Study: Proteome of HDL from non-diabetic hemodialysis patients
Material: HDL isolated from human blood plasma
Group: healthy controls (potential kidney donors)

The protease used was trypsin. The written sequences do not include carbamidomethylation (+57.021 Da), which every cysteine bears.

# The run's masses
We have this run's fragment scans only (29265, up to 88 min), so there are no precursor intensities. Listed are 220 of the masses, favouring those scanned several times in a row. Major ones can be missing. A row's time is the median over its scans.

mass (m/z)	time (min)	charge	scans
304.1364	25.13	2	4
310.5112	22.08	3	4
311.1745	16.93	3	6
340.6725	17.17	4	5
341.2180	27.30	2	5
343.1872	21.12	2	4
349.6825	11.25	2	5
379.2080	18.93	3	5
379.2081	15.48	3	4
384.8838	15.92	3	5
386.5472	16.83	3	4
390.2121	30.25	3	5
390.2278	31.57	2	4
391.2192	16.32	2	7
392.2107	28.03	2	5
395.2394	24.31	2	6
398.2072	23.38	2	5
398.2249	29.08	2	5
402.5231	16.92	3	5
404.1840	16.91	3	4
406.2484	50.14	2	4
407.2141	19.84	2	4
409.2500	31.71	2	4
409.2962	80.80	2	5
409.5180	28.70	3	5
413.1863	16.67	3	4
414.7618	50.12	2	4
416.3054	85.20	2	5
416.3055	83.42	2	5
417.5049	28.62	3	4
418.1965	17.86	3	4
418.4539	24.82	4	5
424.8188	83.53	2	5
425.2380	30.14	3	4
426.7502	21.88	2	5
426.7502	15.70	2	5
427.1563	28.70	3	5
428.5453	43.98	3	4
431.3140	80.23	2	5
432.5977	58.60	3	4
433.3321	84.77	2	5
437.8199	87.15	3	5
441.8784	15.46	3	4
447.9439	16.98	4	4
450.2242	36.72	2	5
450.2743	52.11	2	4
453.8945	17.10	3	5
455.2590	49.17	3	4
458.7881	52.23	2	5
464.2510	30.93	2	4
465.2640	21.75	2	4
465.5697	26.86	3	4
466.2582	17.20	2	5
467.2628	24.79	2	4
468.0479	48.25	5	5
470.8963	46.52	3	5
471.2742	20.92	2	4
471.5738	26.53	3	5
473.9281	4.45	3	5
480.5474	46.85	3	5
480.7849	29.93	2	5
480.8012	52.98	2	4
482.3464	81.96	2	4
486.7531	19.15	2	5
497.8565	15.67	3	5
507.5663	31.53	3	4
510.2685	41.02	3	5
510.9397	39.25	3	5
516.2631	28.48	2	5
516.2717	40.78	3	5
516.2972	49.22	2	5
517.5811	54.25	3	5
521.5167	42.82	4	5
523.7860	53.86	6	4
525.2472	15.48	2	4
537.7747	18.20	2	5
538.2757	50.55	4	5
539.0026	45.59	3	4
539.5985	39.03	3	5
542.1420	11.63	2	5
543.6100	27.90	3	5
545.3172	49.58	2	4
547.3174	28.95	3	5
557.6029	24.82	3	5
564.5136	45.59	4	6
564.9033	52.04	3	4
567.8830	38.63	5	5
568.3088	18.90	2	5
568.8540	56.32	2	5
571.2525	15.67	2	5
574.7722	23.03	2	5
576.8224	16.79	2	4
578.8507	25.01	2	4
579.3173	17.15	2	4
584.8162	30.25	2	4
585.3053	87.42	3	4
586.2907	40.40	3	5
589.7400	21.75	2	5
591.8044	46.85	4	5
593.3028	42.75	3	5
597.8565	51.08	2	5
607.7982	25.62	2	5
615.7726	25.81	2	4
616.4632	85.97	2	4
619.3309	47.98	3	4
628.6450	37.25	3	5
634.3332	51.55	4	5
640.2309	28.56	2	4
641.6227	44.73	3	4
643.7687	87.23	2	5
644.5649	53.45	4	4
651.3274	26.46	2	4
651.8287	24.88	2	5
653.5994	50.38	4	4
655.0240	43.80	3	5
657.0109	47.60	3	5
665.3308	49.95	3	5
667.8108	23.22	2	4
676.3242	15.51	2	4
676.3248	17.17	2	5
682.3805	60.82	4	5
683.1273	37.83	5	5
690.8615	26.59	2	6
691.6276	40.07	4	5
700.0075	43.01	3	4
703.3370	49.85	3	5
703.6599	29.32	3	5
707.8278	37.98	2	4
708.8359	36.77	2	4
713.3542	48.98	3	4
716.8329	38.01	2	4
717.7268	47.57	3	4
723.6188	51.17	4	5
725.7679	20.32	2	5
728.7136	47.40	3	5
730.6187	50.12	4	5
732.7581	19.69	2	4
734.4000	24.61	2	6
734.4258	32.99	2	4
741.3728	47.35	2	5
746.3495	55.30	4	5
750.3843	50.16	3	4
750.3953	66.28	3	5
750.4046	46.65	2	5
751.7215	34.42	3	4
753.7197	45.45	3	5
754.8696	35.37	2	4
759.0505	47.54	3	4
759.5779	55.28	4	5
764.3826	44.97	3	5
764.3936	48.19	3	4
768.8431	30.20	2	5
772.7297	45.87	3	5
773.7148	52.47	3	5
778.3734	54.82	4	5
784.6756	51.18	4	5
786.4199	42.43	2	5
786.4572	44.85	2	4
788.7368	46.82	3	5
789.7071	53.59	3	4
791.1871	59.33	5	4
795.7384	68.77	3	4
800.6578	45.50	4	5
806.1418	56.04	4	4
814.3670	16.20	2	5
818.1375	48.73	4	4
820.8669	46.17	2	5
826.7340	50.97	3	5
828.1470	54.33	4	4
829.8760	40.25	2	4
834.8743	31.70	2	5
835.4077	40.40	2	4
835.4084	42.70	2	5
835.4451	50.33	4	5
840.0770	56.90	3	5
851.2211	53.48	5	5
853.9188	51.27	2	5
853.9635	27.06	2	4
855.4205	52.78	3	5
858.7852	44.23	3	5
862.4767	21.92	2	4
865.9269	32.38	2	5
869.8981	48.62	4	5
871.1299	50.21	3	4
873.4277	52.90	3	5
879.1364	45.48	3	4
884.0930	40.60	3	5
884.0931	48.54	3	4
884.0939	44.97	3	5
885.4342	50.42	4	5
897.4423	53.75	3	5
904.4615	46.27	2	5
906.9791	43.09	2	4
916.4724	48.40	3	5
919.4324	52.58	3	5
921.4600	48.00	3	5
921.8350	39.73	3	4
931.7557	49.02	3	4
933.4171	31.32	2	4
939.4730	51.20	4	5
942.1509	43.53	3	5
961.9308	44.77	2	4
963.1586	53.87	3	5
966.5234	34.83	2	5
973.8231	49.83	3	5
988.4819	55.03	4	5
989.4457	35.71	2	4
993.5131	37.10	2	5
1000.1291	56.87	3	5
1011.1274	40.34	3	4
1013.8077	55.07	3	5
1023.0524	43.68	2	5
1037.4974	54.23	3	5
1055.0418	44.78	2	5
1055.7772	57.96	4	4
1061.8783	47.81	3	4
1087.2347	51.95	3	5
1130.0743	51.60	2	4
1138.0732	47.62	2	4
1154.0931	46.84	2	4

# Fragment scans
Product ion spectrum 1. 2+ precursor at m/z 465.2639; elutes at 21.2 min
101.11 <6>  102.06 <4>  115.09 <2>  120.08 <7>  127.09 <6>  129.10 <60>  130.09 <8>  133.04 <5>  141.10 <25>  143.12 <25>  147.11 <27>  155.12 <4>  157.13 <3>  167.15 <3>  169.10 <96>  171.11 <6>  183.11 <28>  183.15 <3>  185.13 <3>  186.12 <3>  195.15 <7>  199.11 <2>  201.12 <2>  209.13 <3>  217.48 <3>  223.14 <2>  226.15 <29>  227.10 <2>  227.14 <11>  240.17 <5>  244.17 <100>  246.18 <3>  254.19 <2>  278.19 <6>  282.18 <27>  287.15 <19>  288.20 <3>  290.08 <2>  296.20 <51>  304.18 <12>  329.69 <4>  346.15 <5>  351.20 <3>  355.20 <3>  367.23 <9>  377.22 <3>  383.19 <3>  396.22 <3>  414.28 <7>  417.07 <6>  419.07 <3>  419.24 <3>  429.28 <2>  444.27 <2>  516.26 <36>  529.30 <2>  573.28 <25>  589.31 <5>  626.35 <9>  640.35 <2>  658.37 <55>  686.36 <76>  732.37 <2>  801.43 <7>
Ions assigned: 147.11 [y1], 244.17 [y2], 529.30 [y5], 626.35 [y6], 304.18 [b2], 516.26 [b4], 573.28 [b5], 686.36 [b6], 129.10 [y1-H2O], 130.09 [y1-NH3], 226.15 [y2-H2O], 227.14 [y2-NH3], 287.15 [b2-NH3], 658.37 [a6], 101.11 [immonium K], 120.08 [immonium F]
Possible peptides:
1. FRPDGLPK | high, 99%

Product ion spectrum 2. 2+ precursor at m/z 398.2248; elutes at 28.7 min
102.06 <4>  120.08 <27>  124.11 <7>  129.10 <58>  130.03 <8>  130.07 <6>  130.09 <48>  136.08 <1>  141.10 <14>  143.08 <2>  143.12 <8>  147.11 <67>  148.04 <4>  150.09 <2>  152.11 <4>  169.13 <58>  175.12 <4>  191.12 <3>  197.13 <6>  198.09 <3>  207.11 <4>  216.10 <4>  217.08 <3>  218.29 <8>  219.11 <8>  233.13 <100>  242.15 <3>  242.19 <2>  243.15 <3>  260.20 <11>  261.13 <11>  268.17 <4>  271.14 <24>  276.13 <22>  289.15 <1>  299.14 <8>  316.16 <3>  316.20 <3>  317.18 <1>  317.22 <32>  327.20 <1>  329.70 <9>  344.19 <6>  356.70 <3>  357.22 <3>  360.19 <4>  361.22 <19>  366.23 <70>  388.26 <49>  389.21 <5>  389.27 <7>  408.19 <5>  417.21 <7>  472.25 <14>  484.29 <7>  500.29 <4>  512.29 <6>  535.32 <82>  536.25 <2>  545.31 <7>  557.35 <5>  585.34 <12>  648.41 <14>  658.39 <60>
Ions assigned: 147.11 [y1], 260.20 [y2], 317.22 [y3], 388.26 [y4], 535.32 [y5], 268.17 [y5++], 648.41 [y6], 261.13 [b2], 408.19 [b3], 536.25 [b5], 129.10 [y1-H2O], 130.09 [y1-NH3], 242.19 [y2-H2O], 197.13 [b2-CH4SO], 344.19 [b3-CH4SO], 472.25 [b5-CH4SO], 585.34 [b6-CH4SO], 233.13 [a2], 366.23 [parent-CH4SO++], 191.12 [internal FA-CO], 219.11 [internal FA], 242.15 [internal AGI], 276.13 [internal FAG], 120.08 [immonium F]
Possible peptides:
1. M[+15.9949]IFAGIK | high, 99%

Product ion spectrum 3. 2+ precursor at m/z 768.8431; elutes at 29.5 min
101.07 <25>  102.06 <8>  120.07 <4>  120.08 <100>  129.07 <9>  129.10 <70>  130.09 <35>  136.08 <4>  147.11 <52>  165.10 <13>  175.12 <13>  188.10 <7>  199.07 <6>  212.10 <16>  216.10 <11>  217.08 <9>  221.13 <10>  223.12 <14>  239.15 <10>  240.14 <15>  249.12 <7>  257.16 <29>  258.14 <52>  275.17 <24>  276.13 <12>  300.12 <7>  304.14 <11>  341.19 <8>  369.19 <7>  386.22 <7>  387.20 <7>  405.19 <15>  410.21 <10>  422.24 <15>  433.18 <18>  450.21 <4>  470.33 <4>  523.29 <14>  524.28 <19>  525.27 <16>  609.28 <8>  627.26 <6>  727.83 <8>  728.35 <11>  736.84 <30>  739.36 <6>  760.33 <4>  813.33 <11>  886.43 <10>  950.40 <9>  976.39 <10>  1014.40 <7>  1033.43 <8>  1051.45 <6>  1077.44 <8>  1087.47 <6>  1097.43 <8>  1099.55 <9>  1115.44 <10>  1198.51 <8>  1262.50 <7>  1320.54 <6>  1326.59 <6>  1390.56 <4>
Ions assigned: 147.11 [y1], 275.17 [y2], 422.24 [y3], 523.29 [y4], 739.36 [y6], 886.43 [y7], 304.14 [b2], 433.18 [b3], 1014.40 [b7], 1115.44 [b8], 1262.50 [b9], 1390.56 [b10], 129.10 [y1-H2O], 130.09 [y1-NH3], 257.16 [y2-H2O], 258.14 [y2-NH3], 1087.47 [y8-NH3], 369.19 [b3-CH4SO], 950.40 [b7-CH4SO], 1051.45 [b8-CH4SO], 1097.43 [b8-H2O], 1198.51 [b9-CH4SO], 405.19 [a3], 736.84 [parent-CH4SO++], 760.33 [parent-NH3++], 199.07 [internal SE-H2O], 217.08 [internal SE], 221.13 [internal TF-CO], 249.12 [internal TF], 276.13 [internal FQ], 101.07 [immonium Q], 102.06 [immonium E], 120.08 [immonium F]
Possible peptides:
1. M[+15.9949]REW[+31.9898]FSETFQK | fairly high, 90%

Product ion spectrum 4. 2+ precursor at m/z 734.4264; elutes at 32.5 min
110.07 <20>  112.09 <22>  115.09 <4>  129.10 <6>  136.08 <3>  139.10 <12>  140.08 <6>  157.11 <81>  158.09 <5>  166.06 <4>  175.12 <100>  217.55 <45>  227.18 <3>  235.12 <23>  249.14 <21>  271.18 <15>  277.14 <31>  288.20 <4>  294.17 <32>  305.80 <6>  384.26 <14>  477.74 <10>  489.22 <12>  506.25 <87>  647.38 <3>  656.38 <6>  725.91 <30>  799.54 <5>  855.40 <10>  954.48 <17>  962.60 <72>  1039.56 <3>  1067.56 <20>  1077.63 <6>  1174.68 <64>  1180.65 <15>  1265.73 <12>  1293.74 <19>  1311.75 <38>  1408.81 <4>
Ions assigned: 175.12 [y1], 288.20 [y2], 799.54 [y7], 962.60 [y8], 1077.63 [y9], 1174.68 [y10], 1311.75 [y11], 656.38 [y11++], 294.17 [b2], 506.25 [b4], 855.40 [b7], 954.48 [b8], 477.74 [b8++], 1067.56 [b9], 1180.65 [b10], 1293.74 [b11], 647.38 [b11++], 157.11 [y1-H2O], 158.09 [y1-NH3], 271.18 [y2-NH3], 384.26 [y3-NH3], 277.14 [b2-NH3], 489.22 [b4-NH3], 1265.73 [a11], 725.91 [parent-NH3++], 227.18 [internal LL], 235.12 [internal HP], 110.07 [immonium H], 112.09 [immonium R-NH3], 136.08 [immonium Y]
Possible peptides:
1. RHPDYSVVLLLR | high, 99%

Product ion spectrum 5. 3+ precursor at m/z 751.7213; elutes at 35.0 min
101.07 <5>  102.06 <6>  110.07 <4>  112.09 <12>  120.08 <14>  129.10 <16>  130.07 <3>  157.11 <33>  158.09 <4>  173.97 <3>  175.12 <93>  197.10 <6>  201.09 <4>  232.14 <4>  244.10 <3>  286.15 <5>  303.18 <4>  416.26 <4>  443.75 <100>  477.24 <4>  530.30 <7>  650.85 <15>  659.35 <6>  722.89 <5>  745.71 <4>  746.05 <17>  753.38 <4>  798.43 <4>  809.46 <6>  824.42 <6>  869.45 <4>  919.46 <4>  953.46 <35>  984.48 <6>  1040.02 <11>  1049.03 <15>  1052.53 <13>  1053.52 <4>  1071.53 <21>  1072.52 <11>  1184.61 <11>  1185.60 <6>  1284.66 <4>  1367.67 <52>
Ions assigned: 175.12 [y1], 303.18 [y2], 416.26 [y3], 530.30 [y4], 659.35 [y5], 443.75 [y7++], 650.85 [y11++], 1049.03 [y20++], 753.38 [b8], 824.42 [b9], 953.46 [b10], 477.24 [b10++], 1052.53 [b11], 1367.67 [b14], 919.46 [b18++], 1040.02 [b20++], 157.11 [y1-H2O], 158.09 [y1-NH3], 286.15 [y2-NH3], 798.43 [y6-NH3], 869.45 [y7-NH3], 984.48 [y8-NH3], 1071.53 [y9-NH3], 1184.61 [y10-NH3], 197.10 [b2-NH3], 745.71 [parent-H2O+++], 746.05 [parent-NH3+++], 201.09 [internal AE], 244.10 [internal EN], 101.07 [immonium Q], 102.06 [immonium E], 112.09 [immonium R-NH3]
Possible peptides:
1. RGPGGAWAAEVISN[+0.9840]ARENIQR | high, 99%

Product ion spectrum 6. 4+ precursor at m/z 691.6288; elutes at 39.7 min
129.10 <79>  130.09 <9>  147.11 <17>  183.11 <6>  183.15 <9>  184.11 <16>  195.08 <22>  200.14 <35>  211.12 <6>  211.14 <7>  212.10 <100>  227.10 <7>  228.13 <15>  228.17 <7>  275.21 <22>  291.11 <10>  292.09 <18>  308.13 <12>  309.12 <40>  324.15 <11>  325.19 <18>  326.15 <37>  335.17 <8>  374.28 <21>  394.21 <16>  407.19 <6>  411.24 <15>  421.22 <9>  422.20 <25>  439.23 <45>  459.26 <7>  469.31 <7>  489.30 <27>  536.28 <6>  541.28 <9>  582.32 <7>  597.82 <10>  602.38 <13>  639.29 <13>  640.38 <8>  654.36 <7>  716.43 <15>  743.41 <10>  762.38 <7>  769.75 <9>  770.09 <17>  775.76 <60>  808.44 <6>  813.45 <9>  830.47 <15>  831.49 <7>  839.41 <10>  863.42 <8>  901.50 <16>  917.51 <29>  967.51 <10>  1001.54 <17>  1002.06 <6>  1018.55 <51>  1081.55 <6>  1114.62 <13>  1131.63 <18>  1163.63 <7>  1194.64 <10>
Ions assigned: 147.11 [y1], 275.21 [y2], 374.28 [y3], 489.30 [y4], 602.38 [y5], 716.43 [y6], 830.47 [y7], 917.51 [y8], 459.26 [y8++], 1018.55 [y9], 1131.63 [y10], 901.50 [y16++], 1114.62 [y20++], 743.41 [y20+++], 775.76 [y21+++], 813.45 [y22+++], 212.10 [b2], 326.15 [b3], 439.23 [b4], 536.28 [b5], 762.38 [b7], 863.42 [b8], 967.51 [b18++], 1081.55 [b20++], 129.10 [y1-H2O], 130.09 [y1-NH3], 195.08 [b2-NH3], 308.13 [b3-H2O], 309.12 [b3-NH3], 421.22 [b4-H2O], 422.20 [b4-NH3], 184.11 [a2], 411.24 [a4], 183.15 [internal LP-CO], 200.14 [internal NL-CO], 211.14 [internal LP], 227.10 [internal PE], 228.13 [internal NL], 228.17 [internal VK], 324.15 [internal PPE], 325.19 [internal PNL], 469.31 [internal LKNI], 639.29 [internal PPETVD]
Possible peptides:
1. NPNLPPETVDSLKNILTSNNIDVKK | high, 99%

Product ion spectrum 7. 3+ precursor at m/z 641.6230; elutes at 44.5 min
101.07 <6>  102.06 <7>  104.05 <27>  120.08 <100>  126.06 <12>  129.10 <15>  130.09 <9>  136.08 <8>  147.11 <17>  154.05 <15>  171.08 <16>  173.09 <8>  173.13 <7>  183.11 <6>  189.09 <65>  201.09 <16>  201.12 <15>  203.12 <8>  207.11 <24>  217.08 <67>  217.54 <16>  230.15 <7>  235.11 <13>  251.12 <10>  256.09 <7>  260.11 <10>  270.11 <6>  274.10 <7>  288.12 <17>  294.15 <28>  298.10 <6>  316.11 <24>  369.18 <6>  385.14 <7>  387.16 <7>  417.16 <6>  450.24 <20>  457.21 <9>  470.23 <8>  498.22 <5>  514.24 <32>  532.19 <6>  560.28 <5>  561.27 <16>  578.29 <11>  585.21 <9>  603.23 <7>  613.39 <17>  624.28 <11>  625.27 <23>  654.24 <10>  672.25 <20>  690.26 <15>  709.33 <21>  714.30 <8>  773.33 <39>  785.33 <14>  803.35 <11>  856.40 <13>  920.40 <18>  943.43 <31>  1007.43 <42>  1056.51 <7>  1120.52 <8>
Ions assigned: 147.11 [y1], 294.15 [y2], 457.21 [y3], 514.24 [y4], 773.33 [y6], 920.40 [y7], 1007.43 [y8], 1120.52 [y9], 217.08 [b2], 288.12 [b3], 417.16 [b4], 532.19 [b5], 603.23 [b6], 690.26 [b7], 803.35 [b8], 129.10 [y1-H2O], 130.09 [y1-NH3], 230.15 [y2-CH4SO], 450.24 [y4-CH4SO], 578.29 [y5-CH4SO], 625.27 [y5-NH3], 709.33 [y6-CH4SO], 943.43 [y8-CH4SO], 1056.51 [y9-CH4SO], 270.11 [b3-H2O], 585.21 [b6-H2O], 672.25 [b7-H2O], 785.33 [b8-H2O], 189.09 [a2], 173.09 [internal EA-CO], 173.13 [internal SL-CO], 183.11 [internal SL-H2O], 201.09 [internal EA], 201.12 [internal SL], 207.11 [internal SF-CO], 235.11 [internal SF], 256.09 [internal DAS-H2O], 260.11 [internal MQ], 274.10 [internal DAS], 298.10 [internal AED-H2O], 316.11 [internal AED], 101.07 [immonium Q], 102.06 [immonium E], 104.05 [immonium M], 120.08 [immonium F], 136.08 [immonium Y]
Possible peptides:
1. SEAEDASLLSFMQGYM[+15.9949]K | high, 99%

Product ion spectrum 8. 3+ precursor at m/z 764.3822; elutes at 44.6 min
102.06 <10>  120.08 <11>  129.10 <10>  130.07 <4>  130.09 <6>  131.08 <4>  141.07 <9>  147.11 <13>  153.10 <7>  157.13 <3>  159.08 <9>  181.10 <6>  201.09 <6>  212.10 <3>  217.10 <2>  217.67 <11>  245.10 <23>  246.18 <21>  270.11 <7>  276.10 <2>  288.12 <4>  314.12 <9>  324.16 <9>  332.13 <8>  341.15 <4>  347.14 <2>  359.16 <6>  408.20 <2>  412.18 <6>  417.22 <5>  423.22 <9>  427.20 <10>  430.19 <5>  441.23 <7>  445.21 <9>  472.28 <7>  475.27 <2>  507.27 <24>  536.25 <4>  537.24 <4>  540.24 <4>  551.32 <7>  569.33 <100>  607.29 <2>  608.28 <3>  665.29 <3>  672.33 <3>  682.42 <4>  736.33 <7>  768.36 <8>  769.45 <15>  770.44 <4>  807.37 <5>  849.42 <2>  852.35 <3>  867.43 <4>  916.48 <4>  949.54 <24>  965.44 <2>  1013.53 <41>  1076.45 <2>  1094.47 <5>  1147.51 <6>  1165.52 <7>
Ions assigned: 147.11 [y1], 246.18 [y2], 472.28 [y4], 569.33 [y5], 682.42 [y6], 769.45 [y7], 916.48 [y8], 1013.53 [y9], 507.27 [y9++], 159.08 [b2], 288.12 [b3], 359.16 [b4], 430.19 [b5], 852.35 [b9], 965.44 [b10], 1094.47 [b11], 1165.52 [b12], 129.10 [y1-H2O], 130.09 [y1-NH3], 551.32 [y5-H2O], 949.54 [y9-CH4SO], 475.27 [y9-CH4SO++], 141.07 [b2-H2O], 270.11 [b3-H2O], 341.15 [b4-H2O], 412.18 [b5-H2O], 540.24 [b7-H2O], 1147.51 [b12-H2O], 131.08 [a2], 201.09 [internal EA], 217.10 [internal PM[+15.9949]-CO], 245.10 [internal PM[+15.9949]], 276.10 [internal GAM[+15.9949]], 314.12 [internal PM[+15.9949]S-H2O], 324.16 [internal PPE], 332.13 [internal PM[+15.9949]S], 347.14 [internal AGAM[+15.9949]], 408.20 [internal M[+15.9949]FL], 423.22 [internal PPEV], 445.21 [internal IPM[+15.9949]S], 102.06 [immonium E], 120.08 [immonium F]
Possible peptides:
1. GTEAAGAM[+15.9949]FLEAIPM[+15.9949]SIPPEVK | high, 99%

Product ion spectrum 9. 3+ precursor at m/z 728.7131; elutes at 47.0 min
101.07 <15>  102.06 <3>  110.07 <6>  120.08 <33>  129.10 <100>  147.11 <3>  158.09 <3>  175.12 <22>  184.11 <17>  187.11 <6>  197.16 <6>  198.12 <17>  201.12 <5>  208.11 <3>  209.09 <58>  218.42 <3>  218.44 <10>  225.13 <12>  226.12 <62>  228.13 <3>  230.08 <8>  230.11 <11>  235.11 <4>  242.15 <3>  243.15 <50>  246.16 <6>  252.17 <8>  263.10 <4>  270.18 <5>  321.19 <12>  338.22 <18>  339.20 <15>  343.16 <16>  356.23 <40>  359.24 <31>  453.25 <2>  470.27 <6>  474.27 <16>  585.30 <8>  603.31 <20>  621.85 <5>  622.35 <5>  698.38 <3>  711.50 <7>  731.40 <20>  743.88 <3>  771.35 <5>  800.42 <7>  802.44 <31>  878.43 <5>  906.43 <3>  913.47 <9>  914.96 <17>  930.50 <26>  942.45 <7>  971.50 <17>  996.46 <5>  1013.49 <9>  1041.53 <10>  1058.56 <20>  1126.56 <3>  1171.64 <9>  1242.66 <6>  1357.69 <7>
Ions assigned: 175.12 [y1], 246.16 [y2], 359.24 [y3], 474.27 [y4], 603.31 [y5], 731.40 [y6], 802.44 [y7], 930.50 [y8], 1058.56 [y9], 1171.64 [y10], 1242.66 [y11], 621.85 [y11++], 1357.69 [y12], 743.88 [y13++], 800.42 [y14++], 914.96 [y16++], 971.50 [y17++], 243.15 [b2], 356.23 [b3], 470.27 [b4], 585.30 [b5], 698.38 [b6], 942.45 [b8], 1013.49 [b9], 1126.56 [b10], 158.09 [y1-NH3], 913.47 [y8-NH3], 1041.53 [y9-NH3], 906.43 [y16-NH3++], 225.13 [b2-H2O], 226.12 [b2-NH3], 338.22 [b3-H2O], 339.20 [b3-NH3], 453.25 [b4-NH3], 996.46 [b9-NH3], 228.13 [internal LN], 230.08 [internal ND], 242.15 [internal LQ], 343.16 [internal LND], 101.07 [immonium Q], 102.06 [immonium E], 622.35 [y11++ isotope]
Possible peptides:
1. NKLNDLEDALQQAKEDLAR | high, 99%

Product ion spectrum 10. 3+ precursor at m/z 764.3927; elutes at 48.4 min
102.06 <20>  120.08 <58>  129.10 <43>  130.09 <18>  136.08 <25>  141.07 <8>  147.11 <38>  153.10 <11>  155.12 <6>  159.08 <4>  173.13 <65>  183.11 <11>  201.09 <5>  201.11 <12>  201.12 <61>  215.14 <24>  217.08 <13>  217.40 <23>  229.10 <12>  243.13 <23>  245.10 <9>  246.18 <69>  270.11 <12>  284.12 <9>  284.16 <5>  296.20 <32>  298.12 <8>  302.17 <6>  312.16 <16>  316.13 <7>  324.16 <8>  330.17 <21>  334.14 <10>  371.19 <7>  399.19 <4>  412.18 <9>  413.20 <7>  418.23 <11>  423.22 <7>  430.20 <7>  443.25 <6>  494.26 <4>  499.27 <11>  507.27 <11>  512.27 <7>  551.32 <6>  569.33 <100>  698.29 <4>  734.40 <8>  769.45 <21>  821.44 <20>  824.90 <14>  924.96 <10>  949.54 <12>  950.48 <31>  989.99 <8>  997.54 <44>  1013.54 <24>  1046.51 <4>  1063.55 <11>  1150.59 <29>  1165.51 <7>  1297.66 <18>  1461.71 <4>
Ions assigned: 147.11 [y1], 246.18 [y2], 418.23 [y4], 734.40 [y7], 821.44 [y8], 950.48 [y9], 1063.55 [y10], 1150.59 [y11], 1297.66 [y12], 824.90 [y15++], 924.96 [y17++], 201.12 [b2], 443.25 [b4], 129.10 [y1-H2O], 130.09 [y1-NH3], 201.11 [y4-NH3++], 183.11 [b2-H2O], 296.20 [b3-H2O], 512.27 [b5-H2O], 173.13 [a2], 215.14 [internal LT], 217.08 [internal ES], 243.13 [internal LE], 302.17 [internal SLT], 312.16 [internal SLE-H2O], 330.17 [internal SLE], 102.06 [immonium E], 120.08 [immonium F], 136.08 [immonium Y]
Possible peptides:
1. LSLESLTSYFSIESSTKGDVK | high, 99%

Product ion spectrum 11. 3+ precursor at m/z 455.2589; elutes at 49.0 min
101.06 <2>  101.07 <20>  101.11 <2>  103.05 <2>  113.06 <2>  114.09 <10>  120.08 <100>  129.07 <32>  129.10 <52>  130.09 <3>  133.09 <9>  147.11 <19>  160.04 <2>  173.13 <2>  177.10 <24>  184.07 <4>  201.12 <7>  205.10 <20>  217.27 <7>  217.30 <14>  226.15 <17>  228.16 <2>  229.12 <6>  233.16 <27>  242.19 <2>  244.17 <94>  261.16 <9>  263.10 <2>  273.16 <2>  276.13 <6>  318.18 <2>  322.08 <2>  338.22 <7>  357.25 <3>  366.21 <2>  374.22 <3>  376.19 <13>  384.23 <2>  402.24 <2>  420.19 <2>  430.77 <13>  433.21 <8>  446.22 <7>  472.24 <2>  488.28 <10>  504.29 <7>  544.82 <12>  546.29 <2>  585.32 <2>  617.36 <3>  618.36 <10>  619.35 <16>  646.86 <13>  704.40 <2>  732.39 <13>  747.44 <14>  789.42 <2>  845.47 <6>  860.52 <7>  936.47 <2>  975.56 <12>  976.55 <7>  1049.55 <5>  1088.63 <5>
Ions assigned: 147.11 [y1], 244.17 [y2], 357.25 [y3], 619.35 [y5], 747.44 [y6], 374.22 [y6++], 860.52 [y7], 430.77 [y7++], 975.56 [y8], 488.28 [y8++], 1088.63 [y9], 544.82 [y9++], 618.36 [y10++], 646.86 [y11++], 129.07 [b2], 276.13 [b3], 129.10 [y1-H2O], 130.09 [y1-NH3], 226.15 [y2-H2O], 101.07 [a2], 177.10 [internal GF-CO], 201.12 [internal LD-CO], 205.10 [internal GF], 229.12 [internal LD], 233.16 [internal FL-CO], 242.19 [internal LK], 261.16 [internal FL], 263.10 [internal DF], 318.18 [internal GFL], 376.19 [internal FLD], 433.21 [internal GFLD], 472.24 [internal DLKD], 101.11 [immonium K], 120.08 [immonium F]
Possible peptides:
1. AGFLDLKDFLPK | high, 99%

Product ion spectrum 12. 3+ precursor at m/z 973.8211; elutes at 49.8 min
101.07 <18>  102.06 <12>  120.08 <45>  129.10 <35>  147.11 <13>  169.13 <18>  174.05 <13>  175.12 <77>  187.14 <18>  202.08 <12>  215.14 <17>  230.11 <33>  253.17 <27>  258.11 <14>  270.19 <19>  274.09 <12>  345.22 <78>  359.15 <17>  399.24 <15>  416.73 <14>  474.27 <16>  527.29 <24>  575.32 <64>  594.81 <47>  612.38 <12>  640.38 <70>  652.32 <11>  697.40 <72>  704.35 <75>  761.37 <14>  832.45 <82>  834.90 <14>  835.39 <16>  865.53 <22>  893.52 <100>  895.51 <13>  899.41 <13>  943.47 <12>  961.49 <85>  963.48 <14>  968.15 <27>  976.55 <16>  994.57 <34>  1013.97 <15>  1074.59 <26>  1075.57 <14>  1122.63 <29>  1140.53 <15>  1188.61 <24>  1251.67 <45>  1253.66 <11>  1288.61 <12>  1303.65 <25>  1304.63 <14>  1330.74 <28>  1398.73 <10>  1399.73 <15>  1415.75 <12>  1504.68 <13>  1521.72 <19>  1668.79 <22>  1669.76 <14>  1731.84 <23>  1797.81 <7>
Ions assigned: 175.12 [y1], 345.22 [y3], 474.27 [y4], 575.32 [y5], 704.35 [y6], 832.45 [y7], 416.73 [y7++], 961.49 [y8], 1074.59 [y9], 1188.61 [y10], 594.81 [y10++], 1303.65 [y11], 652.32 [y11++], 1521.72 [y12], 761.37 [y12++], 1668.79 [y13], 834.90 [y13++], 1797.81 [y14], 899.41 [y14++], 1013.97 [y16++], 1140.53 [y19++], 270.19 [b2], 399.24 [b3], 527.29 [b4], 640.38 [b5], 697.40 [b6], 893.52 [b8], 994.57 [b9], 1122.63 [b10], 1251.67 [b11], 1398.73 [b12], 1731.84 [b14], 1504.68 [y12-NH3], 253.17 [b2-NH3], 976.55 [b9-H2O], 612.38 [a5], 865.53 [a8], 968.15 [parent-NH3+++], 230.11 [internal TQ], 258.11 [internal EQ], 359.15 [internal TQE], 101.07 [immonium Q], 102.06 [immonium E], 120.08 [immonium F], 1399.73 [b12 isotope]
Possible peptides:
1. LREQLGPVTQEFW[+31.9898]DNLEKETEGLR | fairly high, 90%

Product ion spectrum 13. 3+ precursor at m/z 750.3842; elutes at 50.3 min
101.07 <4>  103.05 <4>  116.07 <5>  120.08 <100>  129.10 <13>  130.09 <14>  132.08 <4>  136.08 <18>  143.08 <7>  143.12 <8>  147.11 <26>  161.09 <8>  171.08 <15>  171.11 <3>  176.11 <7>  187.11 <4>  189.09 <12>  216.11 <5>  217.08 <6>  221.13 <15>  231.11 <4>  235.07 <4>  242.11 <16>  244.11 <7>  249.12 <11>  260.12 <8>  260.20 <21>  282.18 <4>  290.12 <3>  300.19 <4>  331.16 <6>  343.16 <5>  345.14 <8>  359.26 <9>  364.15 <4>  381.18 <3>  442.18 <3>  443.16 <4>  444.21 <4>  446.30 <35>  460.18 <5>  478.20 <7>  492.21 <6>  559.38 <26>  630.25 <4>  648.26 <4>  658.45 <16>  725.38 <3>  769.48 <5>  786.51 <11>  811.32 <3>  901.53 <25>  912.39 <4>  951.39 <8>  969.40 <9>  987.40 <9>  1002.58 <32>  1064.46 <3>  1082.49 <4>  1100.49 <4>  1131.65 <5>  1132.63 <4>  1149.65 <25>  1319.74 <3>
Ions assigned: 147.11 [y1], 260.20 [y2], 359.26 [y3], 446.30 [y4], 559.38 [y5], 658.45 [y6], 786.51 [y7], 901.53 [y8], 1002.58 [y9], 1149.65 [y10], 189.09 [b2], 260.12 [b3], 331.16 [b4], 478.20 [b5], 987.40 [b10], 1100.49 [b11], 129.10 [y1-H2O], 130.09 [y1-NH3], 769.48 [y7-NH3], 1131.65 [y10-H2O], 1132.63 [y10-NH3], 171.08 [b2-H2O], 242.11 [b3-H2O], 460.18 [b5-H2O], 648.26 [b7-H2O], 811.32 [b8-H2O], 969.40 [b10-H2O], 161.09 [a2], 143.08 [internal AA], 143.12 [internal GI-CO], 171.11 [internal GI], 187.11 [internal SV], 217.08 [internal TD], 221.13 [internal FT-CO], 231.11 [internal FT-H2O], 235.07 [internal M[+15.9949]S], 249.12 [internal FT], 282.18 [internal VLS-H2O], 290.12 [internal AAM[+15.9949]], 300.19 [internal VLS], 343.16 [internal DQV], 345.14 [internal TDQ], 364.15 [internal FTD], 444.21 [internal TDQV], 492.21 [internal FTDQ], 101.07 [immonium Q], 120.08 [immonium F], 136.08 [immonium Y]
Possible peptides:
1. STAAM[+15.9949]STYTGIFTDQVLSVLK | high, 99%

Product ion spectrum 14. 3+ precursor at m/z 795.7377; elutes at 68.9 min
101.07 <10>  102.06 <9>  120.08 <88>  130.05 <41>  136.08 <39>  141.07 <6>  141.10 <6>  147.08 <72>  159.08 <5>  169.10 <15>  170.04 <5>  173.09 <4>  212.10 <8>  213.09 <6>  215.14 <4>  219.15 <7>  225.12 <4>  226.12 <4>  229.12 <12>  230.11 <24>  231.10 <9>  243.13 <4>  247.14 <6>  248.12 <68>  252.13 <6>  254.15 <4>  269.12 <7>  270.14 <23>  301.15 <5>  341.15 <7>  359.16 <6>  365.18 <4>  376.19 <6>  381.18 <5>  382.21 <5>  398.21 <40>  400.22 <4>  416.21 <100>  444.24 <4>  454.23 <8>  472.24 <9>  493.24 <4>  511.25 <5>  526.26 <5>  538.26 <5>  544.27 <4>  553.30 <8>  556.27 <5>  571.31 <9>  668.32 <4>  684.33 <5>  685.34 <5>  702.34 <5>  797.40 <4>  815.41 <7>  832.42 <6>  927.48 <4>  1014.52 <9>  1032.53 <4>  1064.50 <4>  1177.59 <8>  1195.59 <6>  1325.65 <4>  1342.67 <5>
Ions assigned: 147.08 [y1], 248.12 [y2], 416.21 [y4], 544.27 [y5], 702.34 [y7], 230.11 [b3], 359.16 [b4], 472.24 [b5], 571.31 [b6], 832.42 [b8], 1032.53 [b10], 1195.59 [b11], 1342.67 [b12], 130.05 [y1-NH3], 231.10 [y2-NH3], 301.15 [y3-H2O], 398.21 [y4-H2O], 526.26 [y5-H2O], 684.33 [y7-H2O], 212.10 [b3-H2O], 341.15 [b4-H2O], 454.23 [b5-H2O], 553.30 [b6-H2O], 668.32 [b7-NH3], 927.48 [b9-H2O], 1014.52 [b10-H2O], 1177.59 [b11-H2O], 1325.65 [b12-NH3], 101.07 [a2], 141.07 [internal GT-H2O], 141.10 [internal PA-CO], 159.08 [internal GT], 169.10 [internal PA], 173.09 [internal AT], 215.14 [internal EL-CO], 219.15 [internal FV-CO], 225.12 [internal EL-H2O], 226.12 [internal QP], 229.12 [internal VE], 243.13 [internal EL], 247.14 [internal FV], 252.13 [internal PAT-H2O], 270.14 [internal PAT], 376.19 [internal FVE], 400.22 [internal LGTQ], 511.25 [internal FLSY], 102.06 [immonium E], 120.08 [immonium F], 136.08 [immonium Y]
Possible peptides:
1. AGTELVNFLSYFVELGTQPATQ | high, 99%

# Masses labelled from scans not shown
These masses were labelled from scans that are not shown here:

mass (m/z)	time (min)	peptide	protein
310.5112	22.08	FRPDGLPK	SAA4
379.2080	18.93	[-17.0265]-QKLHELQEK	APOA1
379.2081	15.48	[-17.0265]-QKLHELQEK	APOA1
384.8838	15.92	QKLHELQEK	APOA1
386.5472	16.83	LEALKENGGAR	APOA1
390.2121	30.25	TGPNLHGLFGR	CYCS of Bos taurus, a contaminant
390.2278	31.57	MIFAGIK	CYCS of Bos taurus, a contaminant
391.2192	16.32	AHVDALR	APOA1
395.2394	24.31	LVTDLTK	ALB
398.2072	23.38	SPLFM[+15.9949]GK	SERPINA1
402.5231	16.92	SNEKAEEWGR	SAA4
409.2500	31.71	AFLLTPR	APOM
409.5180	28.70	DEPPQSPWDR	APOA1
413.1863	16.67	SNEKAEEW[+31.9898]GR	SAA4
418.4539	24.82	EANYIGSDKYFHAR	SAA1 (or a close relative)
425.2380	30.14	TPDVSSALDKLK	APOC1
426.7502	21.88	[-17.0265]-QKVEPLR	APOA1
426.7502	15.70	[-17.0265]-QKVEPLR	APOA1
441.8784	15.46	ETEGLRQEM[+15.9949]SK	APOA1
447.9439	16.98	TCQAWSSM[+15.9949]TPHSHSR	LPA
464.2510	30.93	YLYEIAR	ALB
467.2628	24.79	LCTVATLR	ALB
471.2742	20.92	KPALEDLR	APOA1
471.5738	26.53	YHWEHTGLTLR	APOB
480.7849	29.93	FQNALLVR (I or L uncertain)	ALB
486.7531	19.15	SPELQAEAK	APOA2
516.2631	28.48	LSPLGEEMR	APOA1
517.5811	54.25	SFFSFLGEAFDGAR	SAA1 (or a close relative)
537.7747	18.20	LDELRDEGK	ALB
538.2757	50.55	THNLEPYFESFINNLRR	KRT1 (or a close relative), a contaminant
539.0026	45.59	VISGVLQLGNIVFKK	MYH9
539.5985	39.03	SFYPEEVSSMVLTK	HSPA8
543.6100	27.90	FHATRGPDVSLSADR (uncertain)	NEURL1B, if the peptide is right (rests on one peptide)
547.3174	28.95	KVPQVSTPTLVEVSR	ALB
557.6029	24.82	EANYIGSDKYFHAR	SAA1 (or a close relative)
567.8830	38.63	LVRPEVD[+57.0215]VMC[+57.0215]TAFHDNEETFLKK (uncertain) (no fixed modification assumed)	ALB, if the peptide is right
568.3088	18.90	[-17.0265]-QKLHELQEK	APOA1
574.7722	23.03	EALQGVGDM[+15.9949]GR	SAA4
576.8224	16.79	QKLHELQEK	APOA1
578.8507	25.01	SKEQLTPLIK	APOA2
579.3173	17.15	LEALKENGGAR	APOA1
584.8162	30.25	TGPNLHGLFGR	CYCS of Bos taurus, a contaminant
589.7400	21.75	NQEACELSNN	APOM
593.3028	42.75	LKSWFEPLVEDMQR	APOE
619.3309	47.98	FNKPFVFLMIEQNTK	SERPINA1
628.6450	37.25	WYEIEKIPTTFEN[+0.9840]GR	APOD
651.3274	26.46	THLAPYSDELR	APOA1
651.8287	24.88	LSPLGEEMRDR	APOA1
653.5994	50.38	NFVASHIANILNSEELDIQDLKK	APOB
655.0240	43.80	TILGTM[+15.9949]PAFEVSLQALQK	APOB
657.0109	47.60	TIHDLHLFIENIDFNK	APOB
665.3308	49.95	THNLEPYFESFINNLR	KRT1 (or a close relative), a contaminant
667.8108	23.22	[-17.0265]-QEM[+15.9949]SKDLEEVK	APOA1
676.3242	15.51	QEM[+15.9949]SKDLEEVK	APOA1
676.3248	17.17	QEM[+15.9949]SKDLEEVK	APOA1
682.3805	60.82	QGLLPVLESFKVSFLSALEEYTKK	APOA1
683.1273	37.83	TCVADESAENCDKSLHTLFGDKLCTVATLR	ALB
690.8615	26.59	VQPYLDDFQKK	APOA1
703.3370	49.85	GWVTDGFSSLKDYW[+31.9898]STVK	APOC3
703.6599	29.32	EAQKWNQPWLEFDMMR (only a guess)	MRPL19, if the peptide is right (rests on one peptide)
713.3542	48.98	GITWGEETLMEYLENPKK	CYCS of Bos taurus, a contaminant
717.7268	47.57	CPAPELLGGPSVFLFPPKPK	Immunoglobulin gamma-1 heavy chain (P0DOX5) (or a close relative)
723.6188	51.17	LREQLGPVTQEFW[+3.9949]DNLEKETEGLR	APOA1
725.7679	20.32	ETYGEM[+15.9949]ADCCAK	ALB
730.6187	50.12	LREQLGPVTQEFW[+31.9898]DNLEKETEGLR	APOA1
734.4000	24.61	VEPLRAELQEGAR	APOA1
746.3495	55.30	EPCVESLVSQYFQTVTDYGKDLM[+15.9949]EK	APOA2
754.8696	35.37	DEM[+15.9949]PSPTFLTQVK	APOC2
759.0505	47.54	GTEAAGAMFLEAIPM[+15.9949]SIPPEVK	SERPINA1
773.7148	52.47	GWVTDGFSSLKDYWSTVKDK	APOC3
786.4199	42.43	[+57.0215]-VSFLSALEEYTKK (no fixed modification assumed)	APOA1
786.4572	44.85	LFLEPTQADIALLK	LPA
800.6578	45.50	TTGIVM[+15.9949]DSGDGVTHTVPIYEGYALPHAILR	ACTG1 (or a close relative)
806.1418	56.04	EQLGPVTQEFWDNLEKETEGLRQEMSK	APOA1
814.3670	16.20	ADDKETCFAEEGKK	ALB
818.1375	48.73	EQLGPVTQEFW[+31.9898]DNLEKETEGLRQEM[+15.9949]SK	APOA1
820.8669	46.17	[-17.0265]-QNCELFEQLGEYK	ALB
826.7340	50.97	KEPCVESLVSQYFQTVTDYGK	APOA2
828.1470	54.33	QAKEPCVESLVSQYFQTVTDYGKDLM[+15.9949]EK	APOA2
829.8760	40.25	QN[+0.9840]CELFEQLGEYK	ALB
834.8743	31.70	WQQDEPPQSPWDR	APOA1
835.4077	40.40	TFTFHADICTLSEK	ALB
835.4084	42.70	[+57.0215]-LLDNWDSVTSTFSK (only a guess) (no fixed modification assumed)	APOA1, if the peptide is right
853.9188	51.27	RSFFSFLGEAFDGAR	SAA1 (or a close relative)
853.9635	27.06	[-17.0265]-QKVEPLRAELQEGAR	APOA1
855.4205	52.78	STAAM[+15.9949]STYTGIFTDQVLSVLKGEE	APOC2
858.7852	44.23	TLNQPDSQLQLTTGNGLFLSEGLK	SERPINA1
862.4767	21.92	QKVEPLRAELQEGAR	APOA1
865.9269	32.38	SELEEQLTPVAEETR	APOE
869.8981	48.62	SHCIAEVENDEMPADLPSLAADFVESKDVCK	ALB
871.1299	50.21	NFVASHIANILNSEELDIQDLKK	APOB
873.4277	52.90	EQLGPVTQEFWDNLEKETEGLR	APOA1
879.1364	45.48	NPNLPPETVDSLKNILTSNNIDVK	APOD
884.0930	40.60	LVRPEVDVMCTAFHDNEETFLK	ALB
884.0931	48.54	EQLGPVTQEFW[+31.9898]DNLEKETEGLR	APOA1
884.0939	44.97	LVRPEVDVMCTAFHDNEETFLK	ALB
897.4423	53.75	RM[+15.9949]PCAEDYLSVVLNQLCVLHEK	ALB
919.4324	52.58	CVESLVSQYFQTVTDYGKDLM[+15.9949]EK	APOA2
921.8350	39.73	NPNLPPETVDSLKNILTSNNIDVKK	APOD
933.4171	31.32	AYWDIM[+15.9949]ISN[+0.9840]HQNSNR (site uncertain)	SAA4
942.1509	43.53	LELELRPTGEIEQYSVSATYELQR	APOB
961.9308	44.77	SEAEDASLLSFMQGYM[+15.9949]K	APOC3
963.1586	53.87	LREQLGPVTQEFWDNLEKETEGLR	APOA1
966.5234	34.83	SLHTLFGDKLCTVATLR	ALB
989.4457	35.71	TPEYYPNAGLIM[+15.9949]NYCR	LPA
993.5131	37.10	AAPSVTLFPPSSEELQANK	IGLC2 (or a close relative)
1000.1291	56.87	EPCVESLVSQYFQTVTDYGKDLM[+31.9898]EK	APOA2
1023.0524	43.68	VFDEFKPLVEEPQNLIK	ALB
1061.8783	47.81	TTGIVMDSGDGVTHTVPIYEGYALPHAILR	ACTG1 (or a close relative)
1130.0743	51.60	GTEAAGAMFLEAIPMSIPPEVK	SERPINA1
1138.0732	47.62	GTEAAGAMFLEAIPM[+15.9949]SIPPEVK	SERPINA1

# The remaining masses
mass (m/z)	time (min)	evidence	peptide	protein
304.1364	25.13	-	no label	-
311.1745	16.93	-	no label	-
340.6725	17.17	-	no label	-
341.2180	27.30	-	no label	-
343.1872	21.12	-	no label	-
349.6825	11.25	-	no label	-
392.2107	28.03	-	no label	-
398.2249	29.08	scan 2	M[+15.9949]IFAGIK	CYCS of Bos taurus, a contaminant
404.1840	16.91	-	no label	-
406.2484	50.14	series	probably a PEG-type polymer or detergent, in a series with steps of C2H4O	-
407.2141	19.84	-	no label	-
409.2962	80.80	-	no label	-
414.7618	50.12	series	probably a PEG-type polymer or detergent, in a series with steps of C2H4O	-
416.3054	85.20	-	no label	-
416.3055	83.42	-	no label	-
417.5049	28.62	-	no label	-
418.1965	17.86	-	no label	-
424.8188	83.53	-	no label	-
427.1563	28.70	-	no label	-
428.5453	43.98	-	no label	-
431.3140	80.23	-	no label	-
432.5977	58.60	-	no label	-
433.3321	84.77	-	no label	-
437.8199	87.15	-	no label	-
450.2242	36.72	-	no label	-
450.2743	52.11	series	probably a PEG-type polymer or detergent, in a series with steps of C2H4O	-
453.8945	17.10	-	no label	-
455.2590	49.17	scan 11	AGFLDLKDFLPK	TLN1
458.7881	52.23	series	probably a PEG-type polymer or detergent, in a series with steps of C2H4O	-
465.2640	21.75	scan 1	FRPDGLPK	SAA4
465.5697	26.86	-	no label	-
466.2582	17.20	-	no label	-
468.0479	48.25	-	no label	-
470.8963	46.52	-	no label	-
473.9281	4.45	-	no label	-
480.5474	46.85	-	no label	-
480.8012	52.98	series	probably a PEG-type polymer or detergent, in a series with steps of C2H4O	-
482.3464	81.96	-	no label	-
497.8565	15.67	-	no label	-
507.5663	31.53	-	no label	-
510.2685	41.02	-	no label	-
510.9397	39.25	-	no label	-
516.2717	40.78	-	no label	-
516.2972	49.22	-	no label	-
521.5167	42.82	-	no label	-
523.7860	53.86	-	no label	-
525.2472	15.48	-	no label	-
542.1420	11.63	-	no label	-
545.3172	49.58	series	probably a PEG-type polymer or detergent, in a series with steps of C2H4O	-
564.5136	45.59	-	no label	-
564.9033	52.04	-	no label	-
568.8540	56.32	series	probably a PEG-type polymer or detergent, in a series with steps of C2H4O	-
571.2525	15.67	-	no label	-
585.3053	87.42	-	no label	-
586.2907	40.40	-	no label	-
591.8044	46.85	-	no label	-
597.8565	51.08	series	probably a PEG-type polymer or detergent, in a series with steps of C2H4O	-
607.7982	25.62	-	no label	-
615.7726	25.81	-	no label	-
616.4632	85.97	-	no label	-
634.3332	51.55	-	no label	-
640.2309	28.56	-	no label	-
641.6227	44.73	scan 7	SEAEDASLLSFMQGYM[+15.9949]K	APOC3
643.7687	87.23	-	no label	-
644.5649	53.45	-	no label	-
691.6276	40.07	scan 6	NPNLPPETVDSLKNILTSNNIDVKK	APOD
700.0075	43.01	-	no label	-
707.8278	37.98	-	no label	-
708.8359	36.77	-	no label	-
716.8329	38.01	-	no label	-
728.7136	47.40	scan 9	NKLNDLEDALQQAKEDLAR	KRT1 (or a close relative), a contaminant
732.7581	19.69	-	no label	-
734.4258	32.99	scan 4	RHPDYSVVLLLR	ALB
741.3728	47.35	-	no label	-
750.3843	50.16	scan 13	STAAM[+15.9949]STYTGIFTDQVLSVLK	APOC2
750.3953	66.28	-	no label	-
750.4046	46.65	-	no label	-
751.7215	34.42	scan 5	RGPGGAWAAEVISN[+0.9840]ARENIQR	SAA2
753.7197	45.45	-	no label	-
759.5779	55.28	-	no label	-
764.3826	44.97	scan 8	GTEAAGAM[+15.9949]FLEAIPM[+15.9949]SIPPEVK	SERPINA1
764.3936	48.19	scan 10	LSLESLTSYFSIESSTKGDVK	APOB
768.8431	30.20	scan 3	M[+15.9949]REW[+31.9898]FSETFQK	APOC1
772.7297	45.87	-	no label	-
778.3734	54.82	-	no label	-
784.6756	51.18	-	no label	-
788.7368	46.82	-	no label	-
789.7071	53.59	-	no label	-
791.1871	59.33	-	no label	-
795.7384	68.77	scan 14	AGTELVNFLSYFVELGTQPATQ	APOA2
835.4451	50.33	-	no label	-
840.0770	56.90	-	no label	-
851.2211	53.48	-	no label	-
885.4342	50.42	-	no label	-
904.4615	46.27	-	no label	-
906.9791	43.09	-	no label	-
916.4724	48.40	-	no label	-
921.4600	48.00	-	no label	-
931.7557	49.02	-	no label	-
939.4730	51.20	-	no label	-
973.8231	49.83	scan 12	LREQLGPVTQEFW[+31.9898]DNLEKETEGLR	APOA1
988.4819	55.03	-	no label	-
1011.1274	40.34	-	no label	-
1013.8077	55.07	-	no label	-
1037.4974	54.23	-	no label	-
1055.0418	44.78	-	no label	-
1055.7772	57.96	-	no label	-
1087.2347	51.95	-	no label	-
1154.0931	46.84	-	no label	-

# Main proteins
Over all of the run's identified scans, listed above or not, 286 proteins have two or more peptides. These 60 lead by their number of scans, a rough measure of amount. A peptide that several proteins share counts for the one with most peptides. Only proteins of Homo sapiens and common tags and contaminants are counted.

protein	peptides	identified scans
Apolipoprotein A-I (APOA1, P02647)	119	1754
Albumin (ALB, P02768)	105	1281
Apolipoprotein B-100 (APOB, P04114)	227	432
Serum amyloid A-1 protein (SAA1, P0DJI8)	18	316
Apolipoprotein A-II (APOA2, P02652)	40	259
Alpha-1-antitrypsin (SERPINA1, P01009)	42	176
Apolipoprotein E (APOE, P02649)	40	169
Apolipoprotein(a) (LPA, P08519)	62	162
Apolipoprotein C-I (APOC1, P02654)	19	158
Apolipoprotein C-III (APOC3, P02656)	17	144
Actin, cytoplasmic 2 (ACTG1, P63261)	30	142
Talin-1 (TLN1, Q9Y490)	88	125
Filamin-A (FLNA, P21333)	90	121
Myosin-9 (MYH9, P35579)	80	115
Apolipoprotein D (APOD, P05090)	18	104
Complement C3 (C3, P01024)	64	84
Serum amyloid A-4 protein (SAA4, P35542)	12	84
Cytochrome c (CYCS, P62894, Bos taurus), a common contaminant	17	82
Keratin, type II cytoskeletal 1 (KRT1, P04264), a common contaminant	40	69
Apolipoprotein A-IV (APOA4, P06727)	33	65
Serum paraoxonase/arylesterase 1 (PON1, P27169)	21	64
Apolipoprotein C-II (APOC2, P02655)	12	61
Keratin, type I cytoskeletal 10 (KRT10, P13645), a common contaminant	31	60
Complement C4-A (C4A, P0C0L4)	41	55
Haptoglobin-related protein (HPR, P00739)	22	52
Vitamin D-binding protein (GC, P02774)	27	51
Thrombospondin-1 (THBS1, P07996)	34	48
Immunoglobulin gamma-1 heavy chain (P0DOX5) (or a close relative)	18	48
Integrin alpha-IIb (ITGA2B, P08514)	28	46
Vinculin (VCL, P18206)	36	44
Serotransferrin (TF, P02787)	34	44
Alpha-actinin-1 (ACTN1, P12814)	33	44
Phospholipid transfer protein (PLTP, P55058)	16	44
Fibrinogen alpha chain (FGA, P02671)	29	42
Serum amyloid A-2 protein (SAA2, P0DJI9)	5	37
Fibrinogen beta chain (FGB, P02675)	25	34
Keratin, type II cytoskeletal 2 epidermal (KRT2, P35908), a common contaminant	25	34
Tubulin alpha-1B chain (TUBA1B, P68363) (or a close relative)	19	34
Apolipoprotein M (APOM, O95445)	9	34
Tubulin beta-1 chain (TUBB1, Q9H4B7)	21	32
Protein AMBP (AMBP, P02760)	14	31
Integrin beta-3 (ITGB3, P05106)	23	30
Fibrinogen gamma chain (FGG, P02679)	20	30
Clusterin (CLU, P10909)	18	29
Trypsin (P00761, Sus scrofa), a common contaminant	10	29
Coagulation factor XIII A chain (F13A1, P00488)	21	27
Keratin, type I cytoskeletal 9 (KRT9, P35527), a common contaminant	19	27
Aminopeptidase N (ANPEP, P15144)	22	26
Gelsolin (GSN, P06396)	19	25
Transthyretin (TTR, P02766)	11	25
Fermitin family homolog 3 (FERMT3, Q86UX7)	19	24
Immunoglobulin kappa light chain (P0DOX7) (or a close relative)	8	23
Pyruvate kinase PKM (PKM, P14618)	16	22
Retinol-binding protein 4 (RBP4, P02753)	10	22
Alpha-2-HS-glycoprotein (AHSG, P02765)	10	22
Tubulin beta chain (TUBB, P07437)	13	21
Glyceraldehyde-3-phosphate dehydrogenase (GAPDH, P04406)	11	18
Apolipoprotein L1 (APOL1, O14791)	11	18
Heat shock cognate 71 kDa protein (HSPA8, P11142)	14	17
Alpha-1-antichymotrypsin (SERPINA3, P01011)	14	17